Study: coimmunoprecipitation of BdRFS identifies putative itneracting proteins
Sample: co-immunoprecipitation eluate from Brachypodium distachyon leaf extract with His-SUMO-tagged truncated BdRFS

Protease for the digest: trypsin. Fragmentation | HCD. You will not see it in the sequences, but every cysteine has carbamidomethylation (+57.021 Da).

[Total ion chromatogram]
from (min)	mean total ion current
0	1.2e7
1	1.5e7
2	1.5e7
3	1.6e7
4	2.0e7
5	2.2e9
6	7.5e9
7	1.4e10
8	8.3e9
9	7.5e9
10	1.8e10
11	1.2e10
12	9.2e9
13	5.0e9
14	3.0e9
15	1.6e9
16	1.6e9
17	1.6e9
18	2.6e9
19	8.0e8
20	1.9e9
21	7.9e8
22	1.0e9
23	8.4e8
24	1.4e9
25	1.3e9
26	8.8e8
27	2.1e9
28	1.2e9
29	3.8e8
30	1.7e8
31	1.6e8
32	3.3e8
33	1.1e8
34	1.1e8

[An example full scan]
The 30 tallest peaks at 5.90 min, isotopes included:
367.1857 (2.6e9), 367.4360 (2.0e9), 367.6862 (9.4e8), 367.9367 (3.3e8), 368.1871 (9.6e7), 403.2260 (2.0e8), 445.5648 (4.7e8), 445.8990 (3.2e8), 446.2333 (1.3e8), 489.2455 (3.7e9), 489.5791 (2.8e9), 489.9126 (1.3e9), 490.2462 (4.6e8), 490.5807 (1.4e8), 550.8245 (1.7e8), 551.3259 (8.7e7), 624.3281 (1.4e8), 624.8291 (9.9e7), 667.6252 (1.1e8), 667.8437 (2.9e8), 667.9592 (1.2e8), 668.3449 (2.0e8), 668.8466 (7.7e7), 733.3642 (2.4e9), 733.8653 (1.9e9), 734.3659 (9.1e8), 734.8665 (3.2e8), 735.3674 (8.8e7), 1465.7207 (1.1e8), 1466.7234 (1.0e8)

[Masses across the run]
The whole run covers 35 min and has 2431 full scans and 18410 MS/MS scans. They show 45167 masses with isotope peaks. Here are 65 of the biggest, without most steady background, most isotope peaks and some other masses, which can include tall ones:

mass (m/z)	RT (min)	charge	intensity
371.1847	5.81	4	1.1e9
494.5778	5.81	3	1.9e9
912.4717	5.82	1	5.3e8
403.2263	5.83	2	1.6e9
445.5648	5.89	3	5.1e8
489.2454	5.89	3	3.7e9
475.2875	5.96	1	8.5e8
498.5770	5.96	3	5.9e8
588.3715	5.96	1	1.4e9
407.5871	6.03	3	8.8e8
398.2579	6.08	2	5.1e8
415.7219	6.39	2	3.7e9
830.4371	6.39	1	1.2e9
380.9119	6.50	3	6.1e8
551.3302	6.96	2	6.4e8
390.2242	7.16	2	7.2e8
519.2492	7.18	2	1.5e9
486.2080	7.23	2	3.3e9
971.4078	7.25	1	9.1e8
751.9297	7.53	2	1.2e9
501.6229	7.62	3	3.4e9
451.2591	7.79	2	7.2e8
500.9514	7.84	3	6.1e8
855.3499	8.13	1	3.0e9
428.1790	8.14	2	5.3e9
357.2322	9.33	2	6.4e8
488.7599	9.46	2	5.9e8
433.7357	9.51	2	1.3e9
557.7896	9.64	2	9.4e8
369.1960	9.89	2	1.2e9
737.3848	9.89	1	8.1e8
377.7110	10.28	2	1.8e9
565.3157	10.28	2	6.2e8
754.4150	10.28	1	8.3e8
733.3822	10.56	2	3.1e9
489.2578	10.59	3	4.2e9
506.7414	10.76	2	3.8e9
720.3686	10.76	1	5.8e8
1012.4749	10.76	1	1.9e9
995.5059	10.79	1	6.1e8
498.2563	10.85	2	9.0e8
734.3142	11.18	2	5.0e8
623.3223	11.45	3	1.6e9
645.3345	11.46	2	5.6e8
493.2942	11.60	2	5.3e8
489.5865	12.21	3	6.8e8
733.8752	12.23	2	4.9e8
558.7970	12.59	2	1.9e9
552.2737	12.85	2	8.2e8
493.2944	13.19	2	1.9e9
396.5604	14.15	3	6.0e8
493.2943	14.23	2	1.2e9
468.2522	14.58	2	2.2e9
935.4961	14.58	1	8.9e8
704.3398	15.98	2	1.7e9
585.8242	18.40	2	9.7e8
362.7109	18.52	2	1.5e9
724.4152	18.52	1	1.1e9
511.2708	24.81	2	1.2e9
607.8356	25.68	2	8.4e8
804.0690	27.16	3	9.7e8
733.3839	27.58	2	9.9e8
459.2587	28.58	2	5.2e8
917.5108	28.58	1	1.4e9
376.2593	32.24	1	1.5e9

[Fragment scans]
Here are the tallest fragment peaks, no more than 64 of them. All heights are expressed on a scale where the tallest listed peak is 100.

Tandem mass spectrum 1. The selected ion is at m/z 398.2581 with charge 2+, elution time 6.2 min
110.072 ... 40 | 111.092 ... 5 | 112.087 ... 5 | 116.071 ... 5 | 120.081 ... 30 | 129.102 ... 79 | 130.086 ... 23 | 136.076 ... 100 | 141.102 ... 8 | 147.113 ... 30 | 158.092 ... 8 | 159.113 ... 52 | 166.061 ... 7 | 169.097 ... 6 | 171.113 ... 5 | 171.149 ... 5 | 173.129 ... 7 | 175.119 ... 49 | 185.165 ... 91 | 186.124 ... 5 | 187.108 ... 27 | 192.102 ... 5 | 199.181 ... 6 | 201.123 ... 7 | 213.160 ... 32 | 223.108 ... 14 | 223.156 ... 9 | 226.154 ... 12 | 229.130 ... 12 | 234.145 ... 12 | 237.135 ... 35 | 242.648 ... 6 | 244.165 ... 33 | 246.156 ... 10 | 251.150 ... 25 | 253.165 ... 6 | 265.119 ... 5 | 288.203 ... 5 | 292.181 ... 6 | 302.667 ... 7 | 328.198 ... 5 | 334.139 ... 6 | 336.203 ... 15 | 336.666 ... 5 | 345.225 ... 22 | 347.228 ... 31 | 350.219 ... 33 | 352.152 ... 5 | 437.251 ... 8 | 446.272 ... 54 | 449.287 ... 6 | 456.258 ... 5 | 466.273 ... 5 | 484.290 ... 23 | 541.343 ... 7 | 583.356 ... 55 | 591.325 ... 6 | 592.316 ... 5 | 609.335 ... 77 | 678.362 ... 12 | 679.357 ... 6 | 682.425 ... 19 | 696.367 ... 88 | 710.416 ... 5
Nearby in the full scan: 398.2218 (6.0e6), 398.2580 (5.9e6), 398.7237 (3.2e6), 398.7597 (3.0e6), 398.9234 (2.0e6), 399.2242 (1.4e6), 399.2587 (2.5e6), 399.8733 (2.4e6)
Leading candidate: LVVHLSK, confident, 99%
Protein: Ribulose bisphosphate carboxylase/oxygenase activase, chloroplastic (LOC100836073, I1IJ15)
Peak annotations:
110.072 ... 40 (H immonium) | 111.092 ... 5 (?) | 112.087 ... 5 (?) | 116.071 ... 5 (?) | 120.081 ... 30 (?) | 129.102 ... 79 (y(1)-H2O) | 130.086 ... 23 (y(1)-NH3) | 136.076 ... 100 (?) | 141.102 ... 8 (?) | 147.113 ... 30 (y(1)) | 158.092 ... 8 (?) | 159.113 ... 52 (?) | 166.061 ... 7 (?) | 169.097 ... 6 (?) | 171.113 ... 5 (?) | 171.149 ... 5 (?) | 173.129 ... 7 (?) | 175.119 ... 49 (?) | 185.165 ... 91 (a(2)) | 186.124 ... 5 (?) | 187.108 ... 27 (?) | 192.102 ... 5 (?) | 199.181 ... 6 (?) | 201.123 ... 7 (?) | 213.160 ... 32 (b(2)) | 223.108 ... 14 (?) | 223.156 ... 9 (?) | 226.154 ... 12 (?) | 229.130 ... 12 (?) | 234.145 ... 12 (y(2)) | 237.135 ... 35 (?) | 242.648 ... 6 (y(4)^2) | 244.165 ... 33 (?) | 246.156 ... 10 (?) | 251.150 ... 25 (?) | 253.165 ... 6 (?) | 265.119 ... 5 (?) | 288.203 ... 5 (?) | 292.181 ... 6 (y(5)^2) | 302.667 ... 7 (?) | 328.198 ... 5 (?) | 334.139 ... 6 (?) | 336.203 ... 15 (VVH internal) | 336.666 ... 5 (?) | 345.225 ... 22 (?) | 347.228 ... 31 (y(3)) | 350.219 ... 33 (VHL internal) | 352.152 ... 5 (?) | 437.251 ... 8 (VHLS internal) | 446.272 ... 54 (?) | 449.287 ... 6 (b(4)) | 456.258 ... 5 (?) | 466.273 ... 5 (y(4)-H2O) | 484.290 ... 23 (y(4)) | 541.343 ... 7 (?) | 583.356 ... 55 (y(5)) | 591.325 ... 6 (?) | 592.316 ... 5 (?) | 609.335 ... 77 (?) | 678.362 ... 12 (?) | 679.357 ... 6 (?) | 682.425 ... 19 (y(6)) | 696.367 ... 88 (?) | 710.416 ... 5 (?)

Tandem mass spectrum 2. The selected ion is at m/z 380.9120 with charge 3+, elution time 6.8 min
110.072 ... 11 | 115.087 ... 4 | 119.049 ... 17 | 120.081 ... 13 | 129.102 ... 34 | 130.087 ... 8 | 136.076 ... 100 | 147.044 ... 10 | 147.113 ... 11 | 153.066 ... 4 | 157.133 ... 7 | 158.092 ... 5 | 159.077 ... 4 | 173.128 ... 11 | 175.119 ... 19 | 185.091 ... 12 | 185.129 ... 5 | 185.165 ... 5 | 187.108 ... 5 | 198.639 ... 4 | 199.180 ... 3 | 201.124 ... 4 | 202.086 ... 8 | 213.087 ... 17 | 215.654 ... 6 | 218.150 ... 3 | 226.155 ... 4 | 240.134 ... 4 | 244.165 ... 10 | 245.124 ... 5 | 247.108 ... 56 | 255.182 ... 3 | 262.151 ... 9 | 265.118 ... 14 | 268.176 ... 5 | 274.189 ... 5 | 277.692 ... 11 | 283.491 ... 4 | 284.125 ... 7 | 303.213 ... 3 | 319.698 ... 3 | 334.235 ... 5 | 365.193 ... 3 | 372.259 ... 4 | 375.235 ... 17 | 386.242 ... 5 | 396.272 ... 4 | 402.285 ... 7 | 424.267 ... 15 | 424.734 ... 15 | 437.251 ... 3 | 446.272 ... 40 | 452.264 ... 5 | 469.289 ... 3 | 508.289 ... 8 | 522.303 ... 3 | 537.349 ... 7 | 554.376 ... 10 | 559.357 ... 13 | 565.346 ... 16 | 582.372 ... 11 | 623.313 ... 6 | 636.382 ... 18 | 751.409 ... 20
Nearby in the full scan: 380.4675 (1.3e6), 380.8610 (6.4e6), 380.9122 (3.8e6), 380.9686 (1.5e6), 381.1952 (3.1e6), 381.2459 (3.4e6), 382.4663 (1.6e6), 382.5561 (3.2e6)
Leading candidate: KRPSILALSR, confident, 99%
Protein: transketolase (LOC100837200, I1H1V5)
Peak annotations:
110.072 ... 11 (?) | 115.087 ... 4 (?) | 119.049 ... 17 (?) | 120.081 ... 13 (?) | 129.102 ... 34 (?) | 130.087 ... 8 (?) | 136.076 ... 100 (?) | 147.044 ... 10 (?) | 147.113 ... 11 (?) | 153.066 ... 4 (?) | 157.133 ... 7 (?) | 158.092 ... 5 (y(1)-NH3) | 159.077 ... 4 (?) | 173.128 ... 11 (?) | 175.119 ... 19 (y(1)) | 185.091 ... 12 (?) | 185.129 ... 5 (?) | 185.165 ... 5 (?) | 187.108 ... 5 (?) | 198.639 ... 4 (?) | 199.180 ... 3 (?) | 201.124 ... 4 (?) | 202.086 ... 8 (?) | 213.087 ... 17 (?) | 215.654 ... 6 (?) | 218.150 ... 3 (?) | 226.155 ... 4 (?) | 240.134 ... 4 (?) | 244.165 ... 10 (?) | 245.124 ... 5 (y(2)-NH3) | 247.108 ... 56 (?) | 255.182 ... 3 (?) | 262.151 ... 9 (y(2)) | 265.118 ... 14 (?) | 268.176 ... 5 (b(2)-NH3) | 274.189 ... 5 (?) | 277.692 ... 11 (?) | 283.491 ... 4 (?) | 284.125 ... 7 (?) | 303.213 ... 3 (?) | 319.698 ... 3 (?) | 334.235 ... 5 (?) | 365.193 ... 3 (?) | 372.259 ... 4 (?) | 375.235 ... 17 (y(3)) | 386.242 ... 5 (?) | 396.272 ... 4 (?) | 402.285 ... 7 (?) | 424.267 ... 15 (?) | 424.734 ... 15 (?) | 437.251 ... 3 (?) | 446.272 ... 40 (y(4)) | 452.264 ... 5 (b(4)-NH3) | 469.289 ... 3 (b(4)) | 508.289 ... 8 (?) | 522.303 ... 3 (?) | 537.349 ... 7 (?) | 554.376 ... 10 (a(5)) | 559.357 ... 13 (y(5)) | 565.346 ... 16 (b(5)-NH3) | 582.372 ... 11 (b(5)) | 623.313 ... 6 (?) | 636.382 ... 18 (?) | 751.409 ... 20 (?)

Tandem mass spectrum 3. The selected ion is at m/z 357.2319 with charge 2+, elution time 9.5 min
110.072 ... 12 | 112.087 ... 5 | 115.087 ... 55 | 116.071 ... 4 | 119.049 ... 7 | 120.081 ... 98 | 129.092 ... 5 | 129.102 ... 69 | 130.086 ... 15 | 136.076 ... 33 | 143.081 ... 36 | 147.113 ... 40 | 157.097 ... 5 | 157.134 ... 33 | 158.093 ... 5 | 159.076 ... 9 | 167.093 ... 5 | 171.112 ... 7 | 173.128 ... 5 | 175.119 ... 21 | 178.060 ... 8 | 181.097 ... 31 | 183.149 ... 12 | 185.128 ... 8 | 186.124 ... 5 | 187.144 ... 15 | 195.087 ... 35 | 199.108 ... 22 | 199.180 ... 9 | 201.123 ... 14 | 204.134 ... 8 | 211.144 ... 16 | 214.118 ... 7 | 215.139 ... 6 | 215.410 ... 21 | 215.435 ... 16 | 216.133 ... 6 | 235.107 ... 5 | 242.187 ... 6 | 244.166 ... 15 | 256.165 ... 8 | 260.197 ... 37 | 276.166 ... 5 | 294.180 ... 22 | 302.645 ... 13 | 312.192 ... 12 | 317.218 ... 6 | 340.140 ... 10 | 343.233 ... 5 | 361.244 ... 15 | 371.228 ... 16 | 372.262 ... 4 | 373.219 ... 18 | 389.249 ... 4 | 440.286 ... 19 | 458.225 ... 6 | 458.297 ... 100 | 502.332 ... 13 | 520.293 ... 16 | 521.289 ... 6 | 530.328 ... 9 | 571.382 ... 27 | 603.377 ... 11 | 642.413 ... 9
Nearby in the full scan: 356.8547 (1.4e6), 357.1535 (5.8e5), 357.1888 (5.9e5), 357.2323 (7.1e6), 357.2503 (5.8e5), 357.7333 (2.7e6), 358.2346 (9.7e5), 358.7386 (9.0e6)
Leading candidate: AAIPTIK, confident, 99%
Protein: Phosphoglycerate kinase (LOC100831948, I1HI26)
Peak annotations:
110.072 ... 12 (?) | 112.087 ... 5 (?) | 115.087 ... 55 (a(2)) | 116.071 ... 4 (?) | 119.049 ... 7 (?) | 120.081 ... 98 (?) | 129.092 ... 5 (?) | 129.102 ... 69 (y(1)-H2O) | 130.086 ... 15 (y(1)-NH3) | 136.076 ... 33 (?) | 143.081 ... 36 (b(2)) | 147.113 ... 40 (y(1)) | 157.097 ... 5 (?) | 157.134 ... 33 (?) | 158.093 ... 5 (?) | 159.076 ... 9 (?) | 167.093 ... 5 (?) | 171.112 ... 7 (?) | 173.128 ... 5 (?) | 175.119 ... 21 (?) | 178.060 ... 8 (?) | 181.097 ... 31 (?) | 183.149 ... 12 (?) | 185.128 ... 8 (?) | 186.124 ... 5 (?) | 187.144 ... 15 (?) | 195.087 ... 35 (?) | 199.108 ... 22 (?) | 199.180 ... 9 (?) | 201.123 ... 14 (?) | 204.134 ... 8 (?) | 211.144 ... 16 (?) | 214.118 ... 7 (?) | 215.139 ... 6 (?) | 215.410 ... 21 (?) | 215.435 ... 16 (?) | 216.133 ... 6 (?) | 235.107 ... 5 (?) | 242.187 ... 6 (y(2)-H2O) | 244.166 ... 15 (?) | 256.165 ... 8 (b(3)) | 260.197 ... 37 (y(2)) | 276.166 ... 5 (?) | 294.180 ... 22 (IPT-H2O internal) | 302.645 ... 13 (?) | 312.192 ... 12 (IPT internal) | 317.218 ... 6 (?) | 340.140 ... 10 (?) | 343.233 ... 5 (y(3)-H2O) | 361.244 ... 15 (y(3)) | 371.228 ... 16 (?) | 372.262 ... 4 (?) | 373.219 ... 18 (?) | 389.249 ... 4 (?) | 440.286 ... 19 (y(4)-H2O) | 458.225 ... 6 (?) | 458.297 ... 100 (y(4)) | 502.332 ... 13 (?) | 520.293 ... 16 (?) | 521.289 ... 6 (?) | 530.328 ... 9 (?) | 571.382 ... 27 (y(5)) | 603.377 ... 11 (?) | 642.413 ... 9 (y(6))

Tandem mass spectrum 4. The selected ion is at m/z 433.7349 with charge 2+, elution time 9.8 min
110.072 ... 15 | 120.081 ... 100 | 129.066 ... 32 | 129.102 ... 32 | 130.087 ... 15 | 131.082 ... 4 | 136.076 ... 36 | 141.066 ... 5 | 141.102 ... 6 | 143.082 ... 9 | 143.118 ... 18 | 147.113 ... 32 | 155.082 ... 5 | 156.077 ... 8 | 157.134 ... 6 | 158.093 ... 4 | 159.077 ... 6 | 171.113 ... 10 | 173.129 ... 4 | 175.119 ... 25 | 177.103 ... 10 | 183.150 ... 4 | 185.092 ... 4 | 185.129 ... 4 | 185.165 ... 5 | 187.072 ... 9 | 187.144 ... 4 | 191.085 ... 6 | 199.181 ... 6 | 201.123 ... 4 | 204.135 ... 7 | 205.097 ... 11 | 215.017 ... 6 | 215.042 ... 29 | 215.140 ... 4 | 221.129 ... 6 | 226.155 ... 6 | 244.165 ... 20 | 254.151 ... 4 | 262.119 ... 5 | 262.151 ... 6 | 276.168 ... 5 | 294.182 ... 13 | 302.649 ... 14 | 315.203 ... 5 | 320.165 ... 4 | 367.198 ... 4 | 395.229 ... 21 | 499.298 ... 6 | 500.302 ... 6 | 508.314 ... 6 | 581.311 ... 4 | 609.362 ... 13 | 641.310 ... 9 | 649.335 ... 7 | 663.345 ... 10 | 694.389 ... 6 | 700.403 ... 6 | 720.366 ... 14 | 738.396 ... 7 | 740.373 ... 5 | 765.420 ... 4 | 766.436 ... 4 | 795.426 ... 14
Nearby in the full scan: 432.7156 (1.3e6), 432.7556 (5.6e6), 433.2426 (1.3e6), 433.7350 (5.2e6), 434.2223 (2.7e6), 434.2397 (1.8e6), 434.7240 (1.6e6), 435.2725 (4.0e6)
Leading candidate: AGETITFK, confident, 99%
Protein: Plastocyanin (LOC100827604, I1H252)
Peak annotations:
110.072 ... 15 (?) | 120.081 ... 100 (F immonium) | 129.066 ... 32 (b(2)) | 129.102 ... 32 (y(1)-H2O) | 130.087 ... 15 (y(1)-NH3) | 131.082 ... 4 (?) | 136.076 ... 36 (?) | 141.066 ... 5 (?) | 141.102 ... 6 (?) | 143.082 ... 9 (?) | 143.118 ... 18 (?) | 147.113 ... 32 (y(1)) | 155.082 ... 5 (?) | 156.077 ... 8 (?) | 157.134 ... 6 (?) | 158.093 ... 4 (?) | 159.077 ... 6 (?) | 171.113 ... 10 (?) | 173.129 ... 4 (?) | 175.119 ... 25 (?) | 177.103 ... 10 (?) | 183.150 ... 4 (?) | 185.092 ... 4 (?) | 185.129 ... 4 (?) | 185.165 ... 5 (?) | 187.072 ... 9 (?) | 187.144 ... 4 (?) | 191.085 ... 6 (?) | 199.181 ... 6 (?) | 201.123 ... 4 (?) | 204.135 ... 7 (?) | 205.097 ... 11 (?) | 215.017 ... 6 (?) | 215.042 ... 29 (?) | 215.140 ... 4 (?) | 221.129 ... 6 (?) | 226.155 ... 6 (?) | 244.165 ... 20 (?) | 254.151 ... 4 (?) | 262.119 ... 5 (?) | 262.151 ... 6 (?) | 276.168 ... 5 (?) | 294.182 ... 13 (y(2)) | 302.649 ... 14 (?) | 315.203 ... 5 (?) | 320.165 ... 4 (?) | 367.198 ... 4 (?) | 395.229 ... 21 (y(3)) | 499.298 ... 6 (?) | 500.302 ... 6 (?) | 508.314 ... 6 (y(4)) | 581.311 ... 4 (?) | 609.362 ... 13 (y(5)) | 641.310 ... 9 (?) | 649.335 ... 7 (?) | 663.345 ... 10 (?) | 694.389 ... 6 (?) | 700.403 ... 6 (?) | 720.366 ... 14 (?) | 738.396 ... 7 (?) | 740.373 ... 5 (?) | 765.420 ... 4 (?) | 766.436 ... 4 (?) | 795.426 ... 14 (y(7))

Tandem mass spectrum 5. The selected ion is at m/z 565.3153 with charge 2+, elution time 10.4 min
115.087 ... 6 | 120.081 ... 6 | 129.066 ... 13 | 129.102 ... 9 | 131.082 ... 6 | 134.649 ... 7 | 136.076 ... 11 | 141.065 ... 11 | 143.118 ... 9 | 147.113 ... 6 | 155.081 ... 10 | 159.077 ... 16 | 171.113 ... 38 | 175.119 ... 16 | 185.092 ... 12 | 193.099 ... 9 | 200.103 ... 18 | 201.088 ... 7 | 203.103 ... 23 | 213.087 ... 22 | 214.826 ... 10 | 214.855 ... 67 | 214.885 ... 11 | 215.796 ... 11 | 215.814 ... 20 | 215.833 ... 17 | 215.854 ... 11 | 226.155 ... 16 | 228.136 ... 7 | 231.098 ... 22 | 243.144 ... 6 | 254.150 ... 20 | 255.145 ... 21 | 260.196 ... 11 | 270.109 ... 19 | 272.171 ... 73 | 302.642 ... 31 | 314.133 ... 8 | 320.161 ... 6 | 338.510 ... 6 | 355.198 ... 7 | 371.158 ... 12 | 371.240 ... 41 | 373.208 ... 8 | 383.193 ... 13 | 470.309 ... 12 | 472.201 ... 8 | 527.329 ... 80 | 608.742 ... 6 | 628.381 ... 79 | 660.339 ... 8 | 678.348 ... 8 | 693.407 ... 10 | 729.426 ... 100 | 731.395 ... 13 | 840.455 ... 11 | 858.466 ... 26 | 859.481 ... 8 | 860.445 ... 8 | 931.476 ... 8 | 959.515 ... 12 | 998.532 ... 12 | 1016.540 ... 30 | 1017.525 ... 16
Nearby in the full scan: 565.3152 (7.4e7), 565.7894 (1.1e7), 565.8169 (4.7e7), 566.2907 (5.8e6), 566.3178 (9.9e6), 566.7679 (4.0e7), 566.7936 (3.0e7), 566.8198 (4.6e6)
Leading candidate: LGTETTGVVPR, confident, 99%
Protein: Glutamine synthetase (LOC100842712, I1J2T4)
Peak annotations:
115.087 ... 6 (?) | 120.081 ... 6 (?) | 129.066 ... 13 (?) | 129.102 ... 9 (?) | 131.082 ... 6 (GT-CO internal) | 134.649 ... 7 (?) | 136.076 ... 11 (?) | 141.065 ... 11 (GT-H2O internal) | 143.118 ... 9 (a(2)) | 147.113 ... 6 (?) | 155.081 ... 10 (?) | 159.077 ... 16 (GT internal) | 171.113 ... 38 (b(2)) | 175.119 ... 16 (y(1)) | 185.092 ... 12 (TT-H2O internal) | 193.099 ... 9 (?) | 200.103 ... 18 (?) | 201.088 ... 7 (?) | 203.103 ... 23 (TT internal) | 213.087 ... 22 (TE-H2O internal) | 214.826 ... 10 (?) | 214.855 ... 67 (?) | 214.885 ... 11 (?) | 215.796 ... 11 (?) | 215.814 ... 20 (?) | 215.833 ... 17 (?) | 215.854 ... 11 (?) | 226.155 ... 16 (?) | 228.136 ... 7 (?) | 231.098 ... 22 (TE internal) | 243.144 ... 6 (?) | 254.150 ... 20 (b(3)-H2O) | 255.145 ... 21 (y(2)-NH3) | 260.196 ... 11 (?) | 270.109 ... 19 (?) | 272.171 ... 73 (y(2)) | 302.642 ... 31 (?) | 314.133 ... 8 (?) | 320.161 ... 6 (?) | 338.510 ... 6 (?) | 355.198 ... 7 (?) | 371.158 ... 12 (?) | 371.240 ... 41 (y(3)) | 373.208 ... 8 (?) | 383.193 ... 13 (b(4)-H2O) | 470.309 ... 12 (y(4)) | 472.201 ... 8 (?) | 527.329 ... 80 (y(5)) | 608.742 ... 6 (?) | 628.381 ... 79 (y(6)) | 660.339 ... 8 (?) | 678.348 ... 8 (?) | 693.407 ... 10 (?) | 729.426 ... 100 (y(7)) | 731.395 ... 13 (?) | 840.455 ... 11 (b(9)-H2O) | 858.466 ... 26 (b(9)) | 859.481 ... 8 (?) | 860.445 ... 8 (?) | 931.476 ... 8 (?) | 959.515 ... 12 (y(9)) | 998.532 ... 12 (y(10)-H2O) | 1016.540 ... 30 (y(10)) | 1017.525 ... 16 (?)

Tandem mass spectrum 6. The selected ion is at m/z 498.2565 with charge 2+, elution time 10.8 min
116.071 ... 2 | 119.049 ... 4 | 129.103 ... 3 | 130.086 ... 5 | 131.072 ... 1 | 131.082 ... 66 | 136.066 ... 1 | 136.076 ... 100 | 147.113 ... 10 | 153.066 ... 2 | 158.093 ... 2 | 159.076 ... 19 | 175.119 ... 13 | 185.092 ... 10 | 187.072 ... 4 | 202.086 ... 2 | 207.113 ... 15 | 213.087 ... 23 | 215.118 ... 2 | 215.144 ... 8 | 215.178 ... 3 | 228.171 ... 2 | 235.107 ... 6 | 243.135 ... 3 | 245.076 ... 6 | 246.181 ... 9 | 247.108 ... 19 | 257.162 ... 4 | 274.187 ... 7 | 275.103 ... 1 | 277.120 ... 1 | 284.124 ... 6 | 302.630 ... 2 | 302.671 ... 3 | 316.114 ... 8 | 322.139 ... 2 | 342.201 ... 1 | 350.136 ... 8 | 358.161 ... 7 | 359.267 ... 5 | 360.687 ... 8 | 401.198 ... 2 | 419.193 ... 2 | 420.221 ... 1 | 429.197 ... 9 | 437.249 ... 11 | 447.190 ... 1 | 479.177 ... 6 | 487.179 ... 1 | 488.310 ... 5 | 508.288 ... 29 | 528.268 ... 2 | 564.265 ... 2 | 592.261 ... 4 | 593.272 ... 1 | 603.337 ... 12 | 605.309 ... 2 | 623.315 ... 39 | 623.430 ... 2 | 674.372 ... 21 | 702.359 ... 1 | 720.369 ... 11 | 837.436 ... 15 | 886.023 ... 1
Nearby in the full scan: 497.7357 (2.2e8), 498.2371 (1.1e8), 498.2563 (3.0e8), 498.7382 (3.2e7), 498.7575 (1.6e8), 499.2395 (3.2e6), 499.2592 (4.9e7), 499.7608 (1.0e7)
Leading candidate: SAYADELVK, confident, 99%
Protein: Fructose-bisphosphate aldolase (LOC100836194, I1IN47)
Peak annotations:
116.071 ... 2 (?) | 119.049 ... 4 (?) | 129.103 ... 3 (y(1)-H2O) | 130.086 ... 5 (y(1)-NH3) | 131.072 ... 1 (?) | 131.082 ... 66 (a(2)) | 136.066 ... 1 (?) | 136.076 ... 100 (Y immonium) | 147.113 ... 10 (y(1)) | 153.066 ... 2 (?) | 158.093 ... 2 (?) | 159.076 ... 19 (b(2)) | 175.119 ... 13 (?) | 185.092 ... 10 (?) | 187.072 ... 4 (AD internal) | 202.086 ... 2 (?) | 207.113 ... 15 (AY-CO internal) | 213.087 ... 23 (?) | 215.118 ... 2 (?) | 215.144 ... 8 (?) | 215.178 ... 3 (?) | 228.171 ... 2 (y(2)-H2O) | 235.107 ... 6 (AY internal) | 243.135 ... 3 (EL internal) | 245.076 ... 6 (DE internal) | 246.181 ... 9 (y(2)) | 247.108 ... 19 (?) | 257.162 ... 4 (?) | 274.187 ... 7 (?) | 275.103 ... 1 (?) | 277.120 ... 1 (?) | 284.124 ... 6 (?) | 302.630 ... 2 (?) | 302.671 ... 3 (?) | 316.114 ... 8 (ADE internal) | 322.139 ... 2 (b(3)) | 342.201 ... 1 (ELV internal) | 350.136 ... 8 (YAD internal) | 358.161 ... 7 (DEL internal) | 359.267 ... 5 (y(3)) | 360.687 ... 8 (?) | 401.198 ... 2 (?) | 419.193 ... 2 (?) | 420.221 ... 1 (?) | 429.197 ... 9 (ADEL internal) | 437.249 ... 11 (?) | 447.190 ... 1 (?) | 479.177 ... 6 (YADE internal) | 487.179 ... 1 (?) | 488.310 ... 5 (y(4)) | 508.288 ... 29 (?) | 528.268 ... 2 (?) | 564.265 ... 2 (?) | 592.261 ... 4 (?) | 593.272 ... 1 (?) | 603.337 ... 12 (y(5)) | 605.309 ... 2 (?) | 623.315 ... 39 (?) | 623.430 ... 2 (?) | 674.372 ... 21 (y(6)) | 702.359 ... 1 (?) | 720.369 ... 11 (?) | 837.436 ... 15 (y(7)) | 886.023 ... 1 (?)

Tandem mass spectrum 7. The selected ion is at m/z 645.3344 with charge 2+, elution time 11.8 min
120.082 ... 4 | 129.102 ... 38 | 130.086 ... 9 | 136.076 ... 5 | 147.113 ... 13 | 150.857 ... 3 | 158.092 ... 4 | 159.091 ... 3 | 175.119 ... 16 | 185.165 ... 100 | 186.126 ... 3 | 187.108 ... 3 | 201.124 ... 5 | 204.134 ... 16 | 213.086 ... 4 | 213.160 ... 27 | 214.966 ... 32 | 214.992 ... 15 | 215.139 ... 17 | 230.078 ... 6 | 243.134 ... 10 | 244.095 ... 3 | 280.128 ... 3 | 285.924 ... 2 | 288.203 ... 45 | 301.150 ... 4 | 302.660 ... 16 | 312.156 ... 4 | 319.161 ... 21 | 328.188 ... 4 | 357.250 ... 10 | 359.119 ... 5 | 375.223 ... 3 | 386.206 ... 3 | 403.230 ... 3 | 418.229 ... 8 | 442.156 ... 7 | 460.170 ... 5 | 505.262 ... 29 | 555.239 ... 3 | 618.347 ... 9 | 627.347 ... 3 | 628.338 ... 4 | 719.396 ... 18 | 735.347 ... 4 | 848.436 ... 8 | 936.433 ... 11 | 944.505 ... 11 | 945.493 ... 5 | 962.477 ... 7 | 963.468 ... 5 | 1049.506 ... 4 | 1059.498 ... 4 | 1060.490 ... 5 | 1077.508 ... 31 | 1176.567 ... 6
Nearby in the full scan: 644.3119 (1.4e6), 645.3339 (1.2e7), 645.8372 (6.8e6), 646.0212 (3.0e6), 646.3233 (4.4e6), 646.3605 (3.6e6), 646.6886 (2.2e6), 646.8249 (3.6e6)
Leading candidate: IVDNETISVDGK, confident, 99%
Protein: Glyceraldehyde-3-phosphate dehydrogenase (LOC100829538, A0A0Q3LKL4)
Peak annotations:
120.082 ... 4 (?) | 129.102 ... 38 (y(1)-H2O) | 130.086 ... 9 (y(1)-NH3) | 136.076 ... 5 (?) | 147.113 ... 13 (y(1)) | 150.857 ... 3 (?) | 158.092 ... 4 (?) | 159.091 ... 3 (?) | 175.119 ... 16 (?) | 185.165 ... 100 (a(2)) | 186.126 ... 3 (?) | 187.108 ... 3 (y(2)-NH3) | 201.124 ... 5 (IS internal) | 204.134 ... 16 (y(2)) | 213.086 ... 4 (?) | 213.160 ... 27 (b(2)) | 214.966 ... 32 (?) | 214.992 ... 15 (?) | 215.139 ... 17 (TI internal) | 230.078 ... 6 (DN internal) | 243.134 ... 10 (?) | 244.095 ... 3 (NE internal) | 280.128 ... 3 (?) | 285.924 ... 2 (?) | 288.203 ... 45 (?) | 301.150 ... 4 (y(3)-H2O) | 302.660 ... 16 (?) | 312.156 ... 4 (?) | 319.161 ... 21 (y(3)) | 328.188 ... 4 (b(3)) | 357.250 ... 10 (?) | 359.119 ... 5 (DNE internal) | 375.223 ... 3 (?) | 386.206 ... 3 (?) | 403.230 ... 3 (?) | 418.229 ... 8 (y(4)) | 442.156 ... 7 (?) | 460.170 ... 5 (DNET internal) | 505.262 ... 29 (y(5)) | 555.239 ... 3 (?) | 618.347 ... 9 (y(6)) | 627.347 ... 3 (?) | 628.338 ... 4 (?) | 719.396 ... 18 (y(7)) | 735.347 ... 4 (?) | 848.436 ... 8 (y(8)) | 936.433 ... 11 (?) | 944.505 ... 11 (?) | 945.493 ... 5 (?) | 962.477 ... 7 (y(9)) | 963.468 ... 5 (?) | 1049.506 ... 4 (?) | 1059.498 ... 4 (y(10)-H2O) | 1060.490 ... 5 (y(10)-NH3) | 1077.508 ... 31 (y(10)) | 1176.567 ... 6 (y(11))

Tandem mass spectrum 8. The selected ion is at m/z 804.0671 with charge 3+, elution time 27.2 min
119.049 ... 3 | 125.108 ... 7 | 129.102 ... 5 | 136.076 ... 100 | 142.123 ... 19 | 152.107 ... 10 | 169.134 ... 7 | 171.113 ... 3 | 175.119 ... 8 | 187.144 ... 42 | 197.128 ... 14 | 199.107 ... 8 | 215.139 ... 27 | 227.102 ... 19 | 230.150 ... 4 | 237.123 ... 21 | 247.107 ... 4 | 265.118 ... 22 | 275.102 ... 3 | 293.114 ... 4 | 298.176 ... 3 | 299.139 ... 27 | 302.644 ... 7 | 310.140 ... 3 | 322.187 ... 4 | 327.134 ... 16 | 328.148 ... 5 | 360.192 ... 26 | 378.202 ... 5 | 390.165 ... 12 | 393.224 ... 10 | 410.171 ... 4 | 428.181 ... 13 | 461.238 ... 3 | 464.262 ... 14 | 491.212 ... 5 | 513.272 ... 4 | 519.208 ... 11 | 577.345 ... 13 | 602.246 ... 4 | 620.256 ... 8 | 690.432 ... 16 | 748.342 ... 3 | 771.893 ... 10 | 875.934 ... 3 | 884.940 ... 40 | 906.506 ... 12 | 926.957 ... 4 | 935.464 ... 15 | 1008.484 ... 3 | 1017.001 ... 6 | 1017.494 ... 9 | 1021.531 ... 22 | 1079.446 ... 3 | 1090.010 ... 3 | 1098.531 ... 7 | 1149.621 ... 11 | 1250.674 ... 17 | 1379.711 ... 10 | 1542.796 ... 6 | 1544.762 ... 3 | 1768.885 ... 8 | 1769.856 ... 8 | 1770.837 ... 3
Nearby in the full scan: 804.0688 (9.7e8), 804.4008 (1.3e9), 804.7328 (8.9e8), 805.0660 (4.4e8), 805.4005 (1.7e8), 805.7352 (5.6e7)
Leading candidate: LTYYTPEYETKDTDILAAFR, confident, 99%
Protein: Ribulose bisphosphate carboxylase large chain (rbcL, B3TN59)
Peak annotations:
119.049 ... 3 (?) | 125.108 ... 7 (?) | 129.102 ... 5 (?) | 136.076 ... 100 (Y immonium) | 142.123 ... 19 (?) | 152.107 ... 10 (?) | 169.134 ... 7 (?) | 171.113 ... 3 (TP-CO internal) | 175.119 ... 8 (y(1)) | 187.144 ... 42 (a(2)) | 197.128 ... 14 (b(2)-H2O) | 199.107 ... 8 (TP internal) | 215.139 ... 27 (b(2)) | 227.102 ... 19 (PE internal) | 230.150 ... 4 (TK internal) | 237.123 ... 21 (TY-CO internal) | 247.107 ... 4 (TY-H2O internal) | 265.118 ... 22 (TY internal) | 275.102 ... 3 (EY-H2O internal) | 293.114 ... 4 (EY internal) | 298.176 ... 3 (?) | 299.139 ... 27 (YY-CO internal) | 302.644 ... 7 (?) | 310.140 ... 3 (TPE-H2O internal) | 322.187 ... 4 (y(2)) | 327.134 ... 16 (YY internal) | 328.148 ... 5 (TPE internal) | 360.192 ... 26 (b(3)-H2O) | 378.202 ... 5 (b(3)) | 390.165 ... 12 (PEY internal) | 393.224 ... 10 (y(3)) | 410.171 ... 4 (TYY-H2O internal) | 428.181 ... 13 (TYY internal) | 461.238 ... 3 (?) | 464.262 ... 14 (y(4)) | 491.212 ... 5 (YTPE internal) | 513.272 ... 4 (?) | 519.208 ... 11 (PEYE internal) | 577.345 ... 13 (y(5)) | 602.246 ... 4 (?) | 620.256 ... 8 (PEYET internal) | 690.432 ... 16 (y(6)) | 748.342 ... 3 (?) | 771.893 ... 10 (y(13)^2) | 875.934 ... 3 (y(15)-H2O^2) | 884.940 ... 40 (y(15)^2) | 906.506 ... 12 (y(8)) | 926.957 ... 4 (y(16)-NH3^2) | 935.464 ... 15 (y(16)^2) | 1008.484 ... 3 (y(17)-NH3^2) | 1017.001 ... 6 (y(17)^2) | 1017.494 ... 9 (y(17)^2 13C) | 1021.531 ... 22 (y(9)) | 1079.446 ... 3 (?) | 1090.010 ... 3 (y(18)-NH3^2) | 1098.531 ... 7 (y(18)^2) | 1149.621 ... 11 (y(10)) | 1250.674 ... 17 (y(11)) | 1379.711 ... 10 (y(12)) | 1542.796 ... 6 (?) | 1544.762 ... 3 (?) | 1768.885 ... 8 (y(15)) | 1769.856 ... 8 (?) | 1770.837 ... 3 (?)

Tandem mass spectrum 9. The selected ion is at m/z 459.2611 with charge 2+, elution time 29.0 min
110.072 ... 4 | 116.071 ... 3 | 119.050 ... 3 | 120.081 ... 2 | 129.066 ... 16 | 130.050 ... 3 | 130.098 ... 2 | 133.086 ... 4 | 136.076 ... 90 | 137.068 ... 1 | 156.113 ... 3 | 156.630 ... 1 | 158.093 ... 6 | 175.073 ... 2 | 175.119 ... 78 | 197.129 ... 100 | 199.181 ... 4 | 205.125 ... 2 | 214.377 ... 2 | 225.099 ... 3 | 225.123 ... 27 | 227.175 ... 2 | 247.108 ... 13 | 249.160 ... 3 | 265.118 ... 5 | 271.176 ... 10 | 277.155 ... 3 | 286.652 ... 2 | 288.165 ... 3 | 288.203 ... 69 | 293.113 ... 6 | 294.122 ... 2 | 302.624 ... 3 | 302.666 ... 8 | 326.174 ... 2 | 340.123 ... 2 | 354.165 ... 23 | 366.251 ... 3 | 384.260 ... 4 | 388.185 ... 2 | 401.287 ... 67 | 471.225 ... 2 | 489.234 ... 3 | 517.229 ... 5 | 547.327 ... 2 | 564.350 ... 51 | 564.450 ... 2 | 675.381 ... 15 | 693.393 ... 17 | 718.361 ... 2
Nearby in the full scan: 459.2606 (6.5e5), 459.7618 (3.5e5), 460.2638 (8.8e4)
Leading candidate: [-17.0265]-QIEYLIR, confident, 99%
Protein: Ribulose bisphosphate carboxylase small subunit, chloroplastic (LOC100840557, I1IIT7)
Peak annotations:
110.072 ... 4 (?) | 116.071 ... 3 (?) | 119.050 ... 3 (?) | 120.081 ... 2 (?) | 129.066 ... 16 (?) | 130.050 ... 3 (?) | 130.098 ... 2 (?) | 133.086 ... 4 (?) | 136.076 ... 90 (Y immonium) | 137.068 ... 1 (?) | 156.113 ... 3 (?) | 156.630 ... 1 (?) | 158.093 ... 6 (y(1)-NH3) | 175.073 ... 2 (?) | 175.119 ... 78 (y(1)) | 197.129 ... 100 (a(2)) | 199.181 ... 4 (LI-CO internal) | 205.125 ... 2 (?) | 214.377 ... 2 (?) | 225.099 ... 3 (?) | 225.123 ... 27 (b(2)) | 227.175 ... 2 (LI internal) | 247.108 ... 13 (?) | 249.160 ... 3 (YL-CO internal) | 265.118 ... 5 (EY-CO internal) | 271.176 ... 10 (y(2)-NH3) | 277.155 ... 3 (YL internal) | 286.652 ... 2 (?) | 288.165 ... 3 (?) | 288.203 ... 69 (y(2)) | 293.113 ... 6 (EY internal) | 294.122 ... 2 (?) | 302.624 ... 3 (?) | 302.666 ... 8 (?) | 326.174 ... 2 (a(3)) | 340.123 ... 2 (?) | 354.165 ... 23 (b(3)) | 366.251 ... 3 (?) | 384.260 ... 4 (y(3)-NH3) | 388.185 ... 2 (?) | 401.287 ... 67 (y(3)) | 471.225 ... 2 (?) | 489.234 ... 3 (a(4)) | 517.229 ... 5 (b(4)) | 547.327 ... 2 (y(4)-NH3) | 564.350 ... 51 (y(4)) | 564.450 ... 2 (?) | 675.381 ... 15 (y(5)-H2O) | 693.393 ... 17 (y(5)) | 718.361 ... 2 (?)

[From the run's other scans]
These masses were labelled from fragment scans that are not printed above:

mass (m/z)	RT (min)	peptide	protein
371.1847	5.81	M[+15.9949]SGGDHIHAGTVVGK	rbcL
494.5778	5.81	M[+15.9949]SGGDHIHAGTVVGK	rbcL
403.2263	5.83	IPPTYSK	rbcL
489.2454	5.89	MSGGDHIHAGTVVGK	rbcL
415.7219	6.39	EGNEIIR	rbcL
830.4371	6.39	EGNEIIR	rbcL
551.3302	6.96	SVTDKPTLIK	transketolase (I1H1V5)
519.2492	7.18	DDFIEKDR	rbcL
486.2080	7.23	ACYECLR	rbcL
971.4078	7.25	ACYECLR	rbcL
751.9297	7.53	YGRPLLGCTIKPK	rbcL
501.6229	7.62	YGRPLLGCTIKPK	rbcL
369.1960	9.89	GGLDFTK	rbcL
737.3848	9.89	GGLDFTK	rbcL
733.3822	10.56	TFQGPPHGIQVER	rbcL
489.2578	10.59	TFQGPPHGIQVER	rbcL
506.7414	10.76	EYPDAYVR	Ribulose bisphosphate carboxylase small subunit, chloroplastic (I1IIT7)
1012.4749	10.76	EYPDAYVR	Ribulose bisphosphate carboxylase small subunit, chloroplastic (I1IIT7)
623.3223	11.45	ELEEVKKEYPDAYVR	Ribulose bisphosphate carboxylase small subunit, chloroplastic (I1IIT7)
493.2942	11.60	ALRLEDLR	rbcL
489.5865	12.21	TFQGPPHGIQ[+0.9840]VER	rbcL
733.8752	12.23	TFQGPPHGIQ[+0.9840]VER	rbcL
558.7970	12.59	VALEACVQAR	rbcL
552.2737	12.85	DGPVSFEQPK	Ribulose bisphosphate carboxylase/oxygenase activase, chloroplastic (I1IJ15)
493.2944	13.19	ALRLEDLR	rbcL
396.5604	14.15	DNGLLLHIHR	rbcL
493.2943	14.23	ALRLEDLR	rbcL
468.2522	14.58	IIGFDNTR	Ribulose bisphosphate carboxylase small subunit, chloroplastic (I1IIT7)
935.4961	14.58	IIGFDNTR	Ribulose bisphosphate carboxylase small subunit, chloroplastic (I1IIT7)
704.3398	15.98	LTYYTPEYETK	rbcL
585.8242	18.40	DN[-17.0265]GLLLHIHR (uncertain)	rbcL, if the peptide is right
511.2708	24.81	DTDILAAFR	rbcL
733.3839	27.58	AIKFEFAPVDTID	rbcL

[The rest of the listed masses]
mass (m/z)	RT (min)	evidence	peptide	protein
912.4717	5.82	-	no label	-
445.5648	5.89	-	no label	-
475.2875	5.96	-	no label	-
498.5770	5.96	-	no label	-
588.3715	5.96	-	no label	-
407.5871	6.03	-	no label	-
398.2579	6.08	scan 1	LVVHLSK	Ribulose bisphosphate carboxylase/oxygenase activase, chloroplastic (I1IJ15)
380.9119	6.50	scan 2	KRPSILALSR	transketolase (I1H1V5)
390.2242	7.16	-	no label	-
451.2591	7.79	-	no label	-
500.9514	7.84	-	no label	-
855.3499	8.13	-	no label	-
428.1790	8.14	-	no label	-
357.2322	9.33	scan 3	AAIPTIK	Phosphoglycerate kinase (I1HI26)
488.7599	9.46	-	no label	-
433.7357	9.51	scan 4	AGETITFK	Plastocyanin (I1H252)
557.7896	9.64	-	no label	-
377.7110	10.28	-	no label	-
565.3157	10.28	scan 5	LGTETTGVVPR	Glutamine synthetase (I1J2T4)
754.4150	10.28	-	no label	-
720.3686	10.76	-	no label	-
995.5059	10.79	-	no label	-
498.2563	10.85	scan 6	SAYADELVK	Fructose-bisphosphate aldolase (I1IN47)
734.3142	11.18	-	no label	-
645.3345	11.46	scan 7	IVDNETISVDGK	Glyceraldehyde-3-phosphate dehydrogenase (A0A0Q3LKL4)
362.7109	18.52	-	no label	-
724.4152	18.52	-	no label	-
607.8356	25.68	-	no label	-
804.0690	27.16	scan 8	LTYYTPEYETKDTDILAAFR	rbcL
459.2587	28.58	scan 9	[-17.0265]-QIEYLIR	Ribulose bisphosphate carboxylase small subunit, chloroplastic (I1IIT7)
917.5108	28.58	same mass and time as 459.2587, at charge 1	[-17.0265]-QIEYLIR	Ribulose bisphosphate carboxylase small subunit, chloroplastic (I1IIT7)
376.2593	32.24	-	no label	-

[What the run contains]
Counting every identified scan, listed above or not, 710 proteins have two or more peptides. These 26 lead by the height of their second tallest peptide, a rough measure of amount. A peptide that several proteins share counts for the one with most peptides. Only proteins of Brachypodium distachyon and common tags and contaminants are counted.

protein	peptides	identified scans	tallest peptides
Ribulose bisphosphate carboxylase large chain (rbcL, B3TN59)	127	806	4.2e9 3.7e9 3.7e9
Ribulose bisphosphate carboxylase small subunit, chloroplastic (LOC100840557, I1IIT7)	38	186	3.8e9 2.2e9 1.6e9
Fructose-bisphosphate aldolase (LOC100836194, I1IN47)	28	79	9.0e8 8.1e8 4.0e8
Phosphoglycerate kinase (LOC100831948, I1HI26)	39	108	7.8e8 6.4e8 6.4e8
transketolase (LOC100837200, I1H1V5)	35	120	6.4e8 6.1e8 9.3e7
Ribulose bisphosphate carboxylase/oxygenase activase, chloroplastic (LOC100836073, I1IJ15)	54	168	8.2e8 5.1e8 3.0e8
Serine hydroxymethyltransferase (LOC100843106, I1GNI8)	32	67	3.6e8 3.6e8 2.9e8
Trypsin (P00761, Sus scrofa), a common contaminant	6	19	1.5e9 3.4e8 3.9e7
Glyceraldehyde-3-phosphate dehydrogenase (LOC100829538, A0A0Q3LKL4)	33	64	5.6e8 3.0e8 2.5e8
Carbonic anhydrase (LOC100834303, A0A0Q3ISW1)	35	98	2.8e8 2.5e8 2.3e8
Phosphoribulokinase (LOC100837995, I1ICV8)	23	44	3.7e8 2.3e8 7.9e7
Oxygen-evolving enhancer protein 3, chloroplastic (BRADI_1g25430v3, A0A2K2DL07)	25	60	3.1e8 1.4e8 1.3e8
Glutamine synthetase (LOC100842712, I1J2T4)	25	69	6.2e8 1.2e8 1.2e8
(S)-2-hydroxy-acid oxidase (LOC100842068, I1GMI4)	26	56	2.9e8 1.2e8 8.4e7
NAD-dependent epimerase/dehydratase domain-containing protein (LOC100829026, I1H2M6)	15	34	2.1e8 1.2e8 7.6e7
chitinase (LOC100829018, I1I5T0)	9	14	1.2e8 1.2e8 3.0e7
Glyceraldehyde-3-phosphate dehydrogenase (LOC100846055, A0A0Q3GPX9)	23	39	1.7e8 1.1e8 8.4e7
RuBisCO large subunit-binding protein subunit alpha, chloroplastic (LOC100846575, I1IW31)	26	32	1.5e8 1.1e8 8.7e7
glutamate synthase (ferredoxin) (LOC100827937, I1GRK9)	68	119	1.3e8 1.0e8 1.0e8
Aminomethyltransferase (LOC100824957, I1J202)	29	50	1.7e8 1.0e8 9.5e7
Fructose-bisphosphate aldolase (LOC100832935, I1GXE4)	23	45	1.5e8 1.0e8 8.0e7
NAD-dependent epimerase/dehydratase domain-containing protein (LOC100821428, I1IIN2)	29	66	1.9e8 9.4e7 7.2e7
RuBisCO large subunit-binding protein subunit beta, chloroplastic (LOC100837414, I1H1D0)	21	32	1.5e8 9.3e7 5.1e7
Glycine cleavage system P protein (LOC100845191, I1HQW3)	35	76	1.2e8 8.7e7 7.0e7
Triosephosphate isomerase (LOC100829343, I1IS83)	19	29	1.1e8 8.6e7 7.6e7
Elongation factor 1-alpha (LOC104581282, I1GMP2)	18	34	1.9e8 8.4e7 4.1e7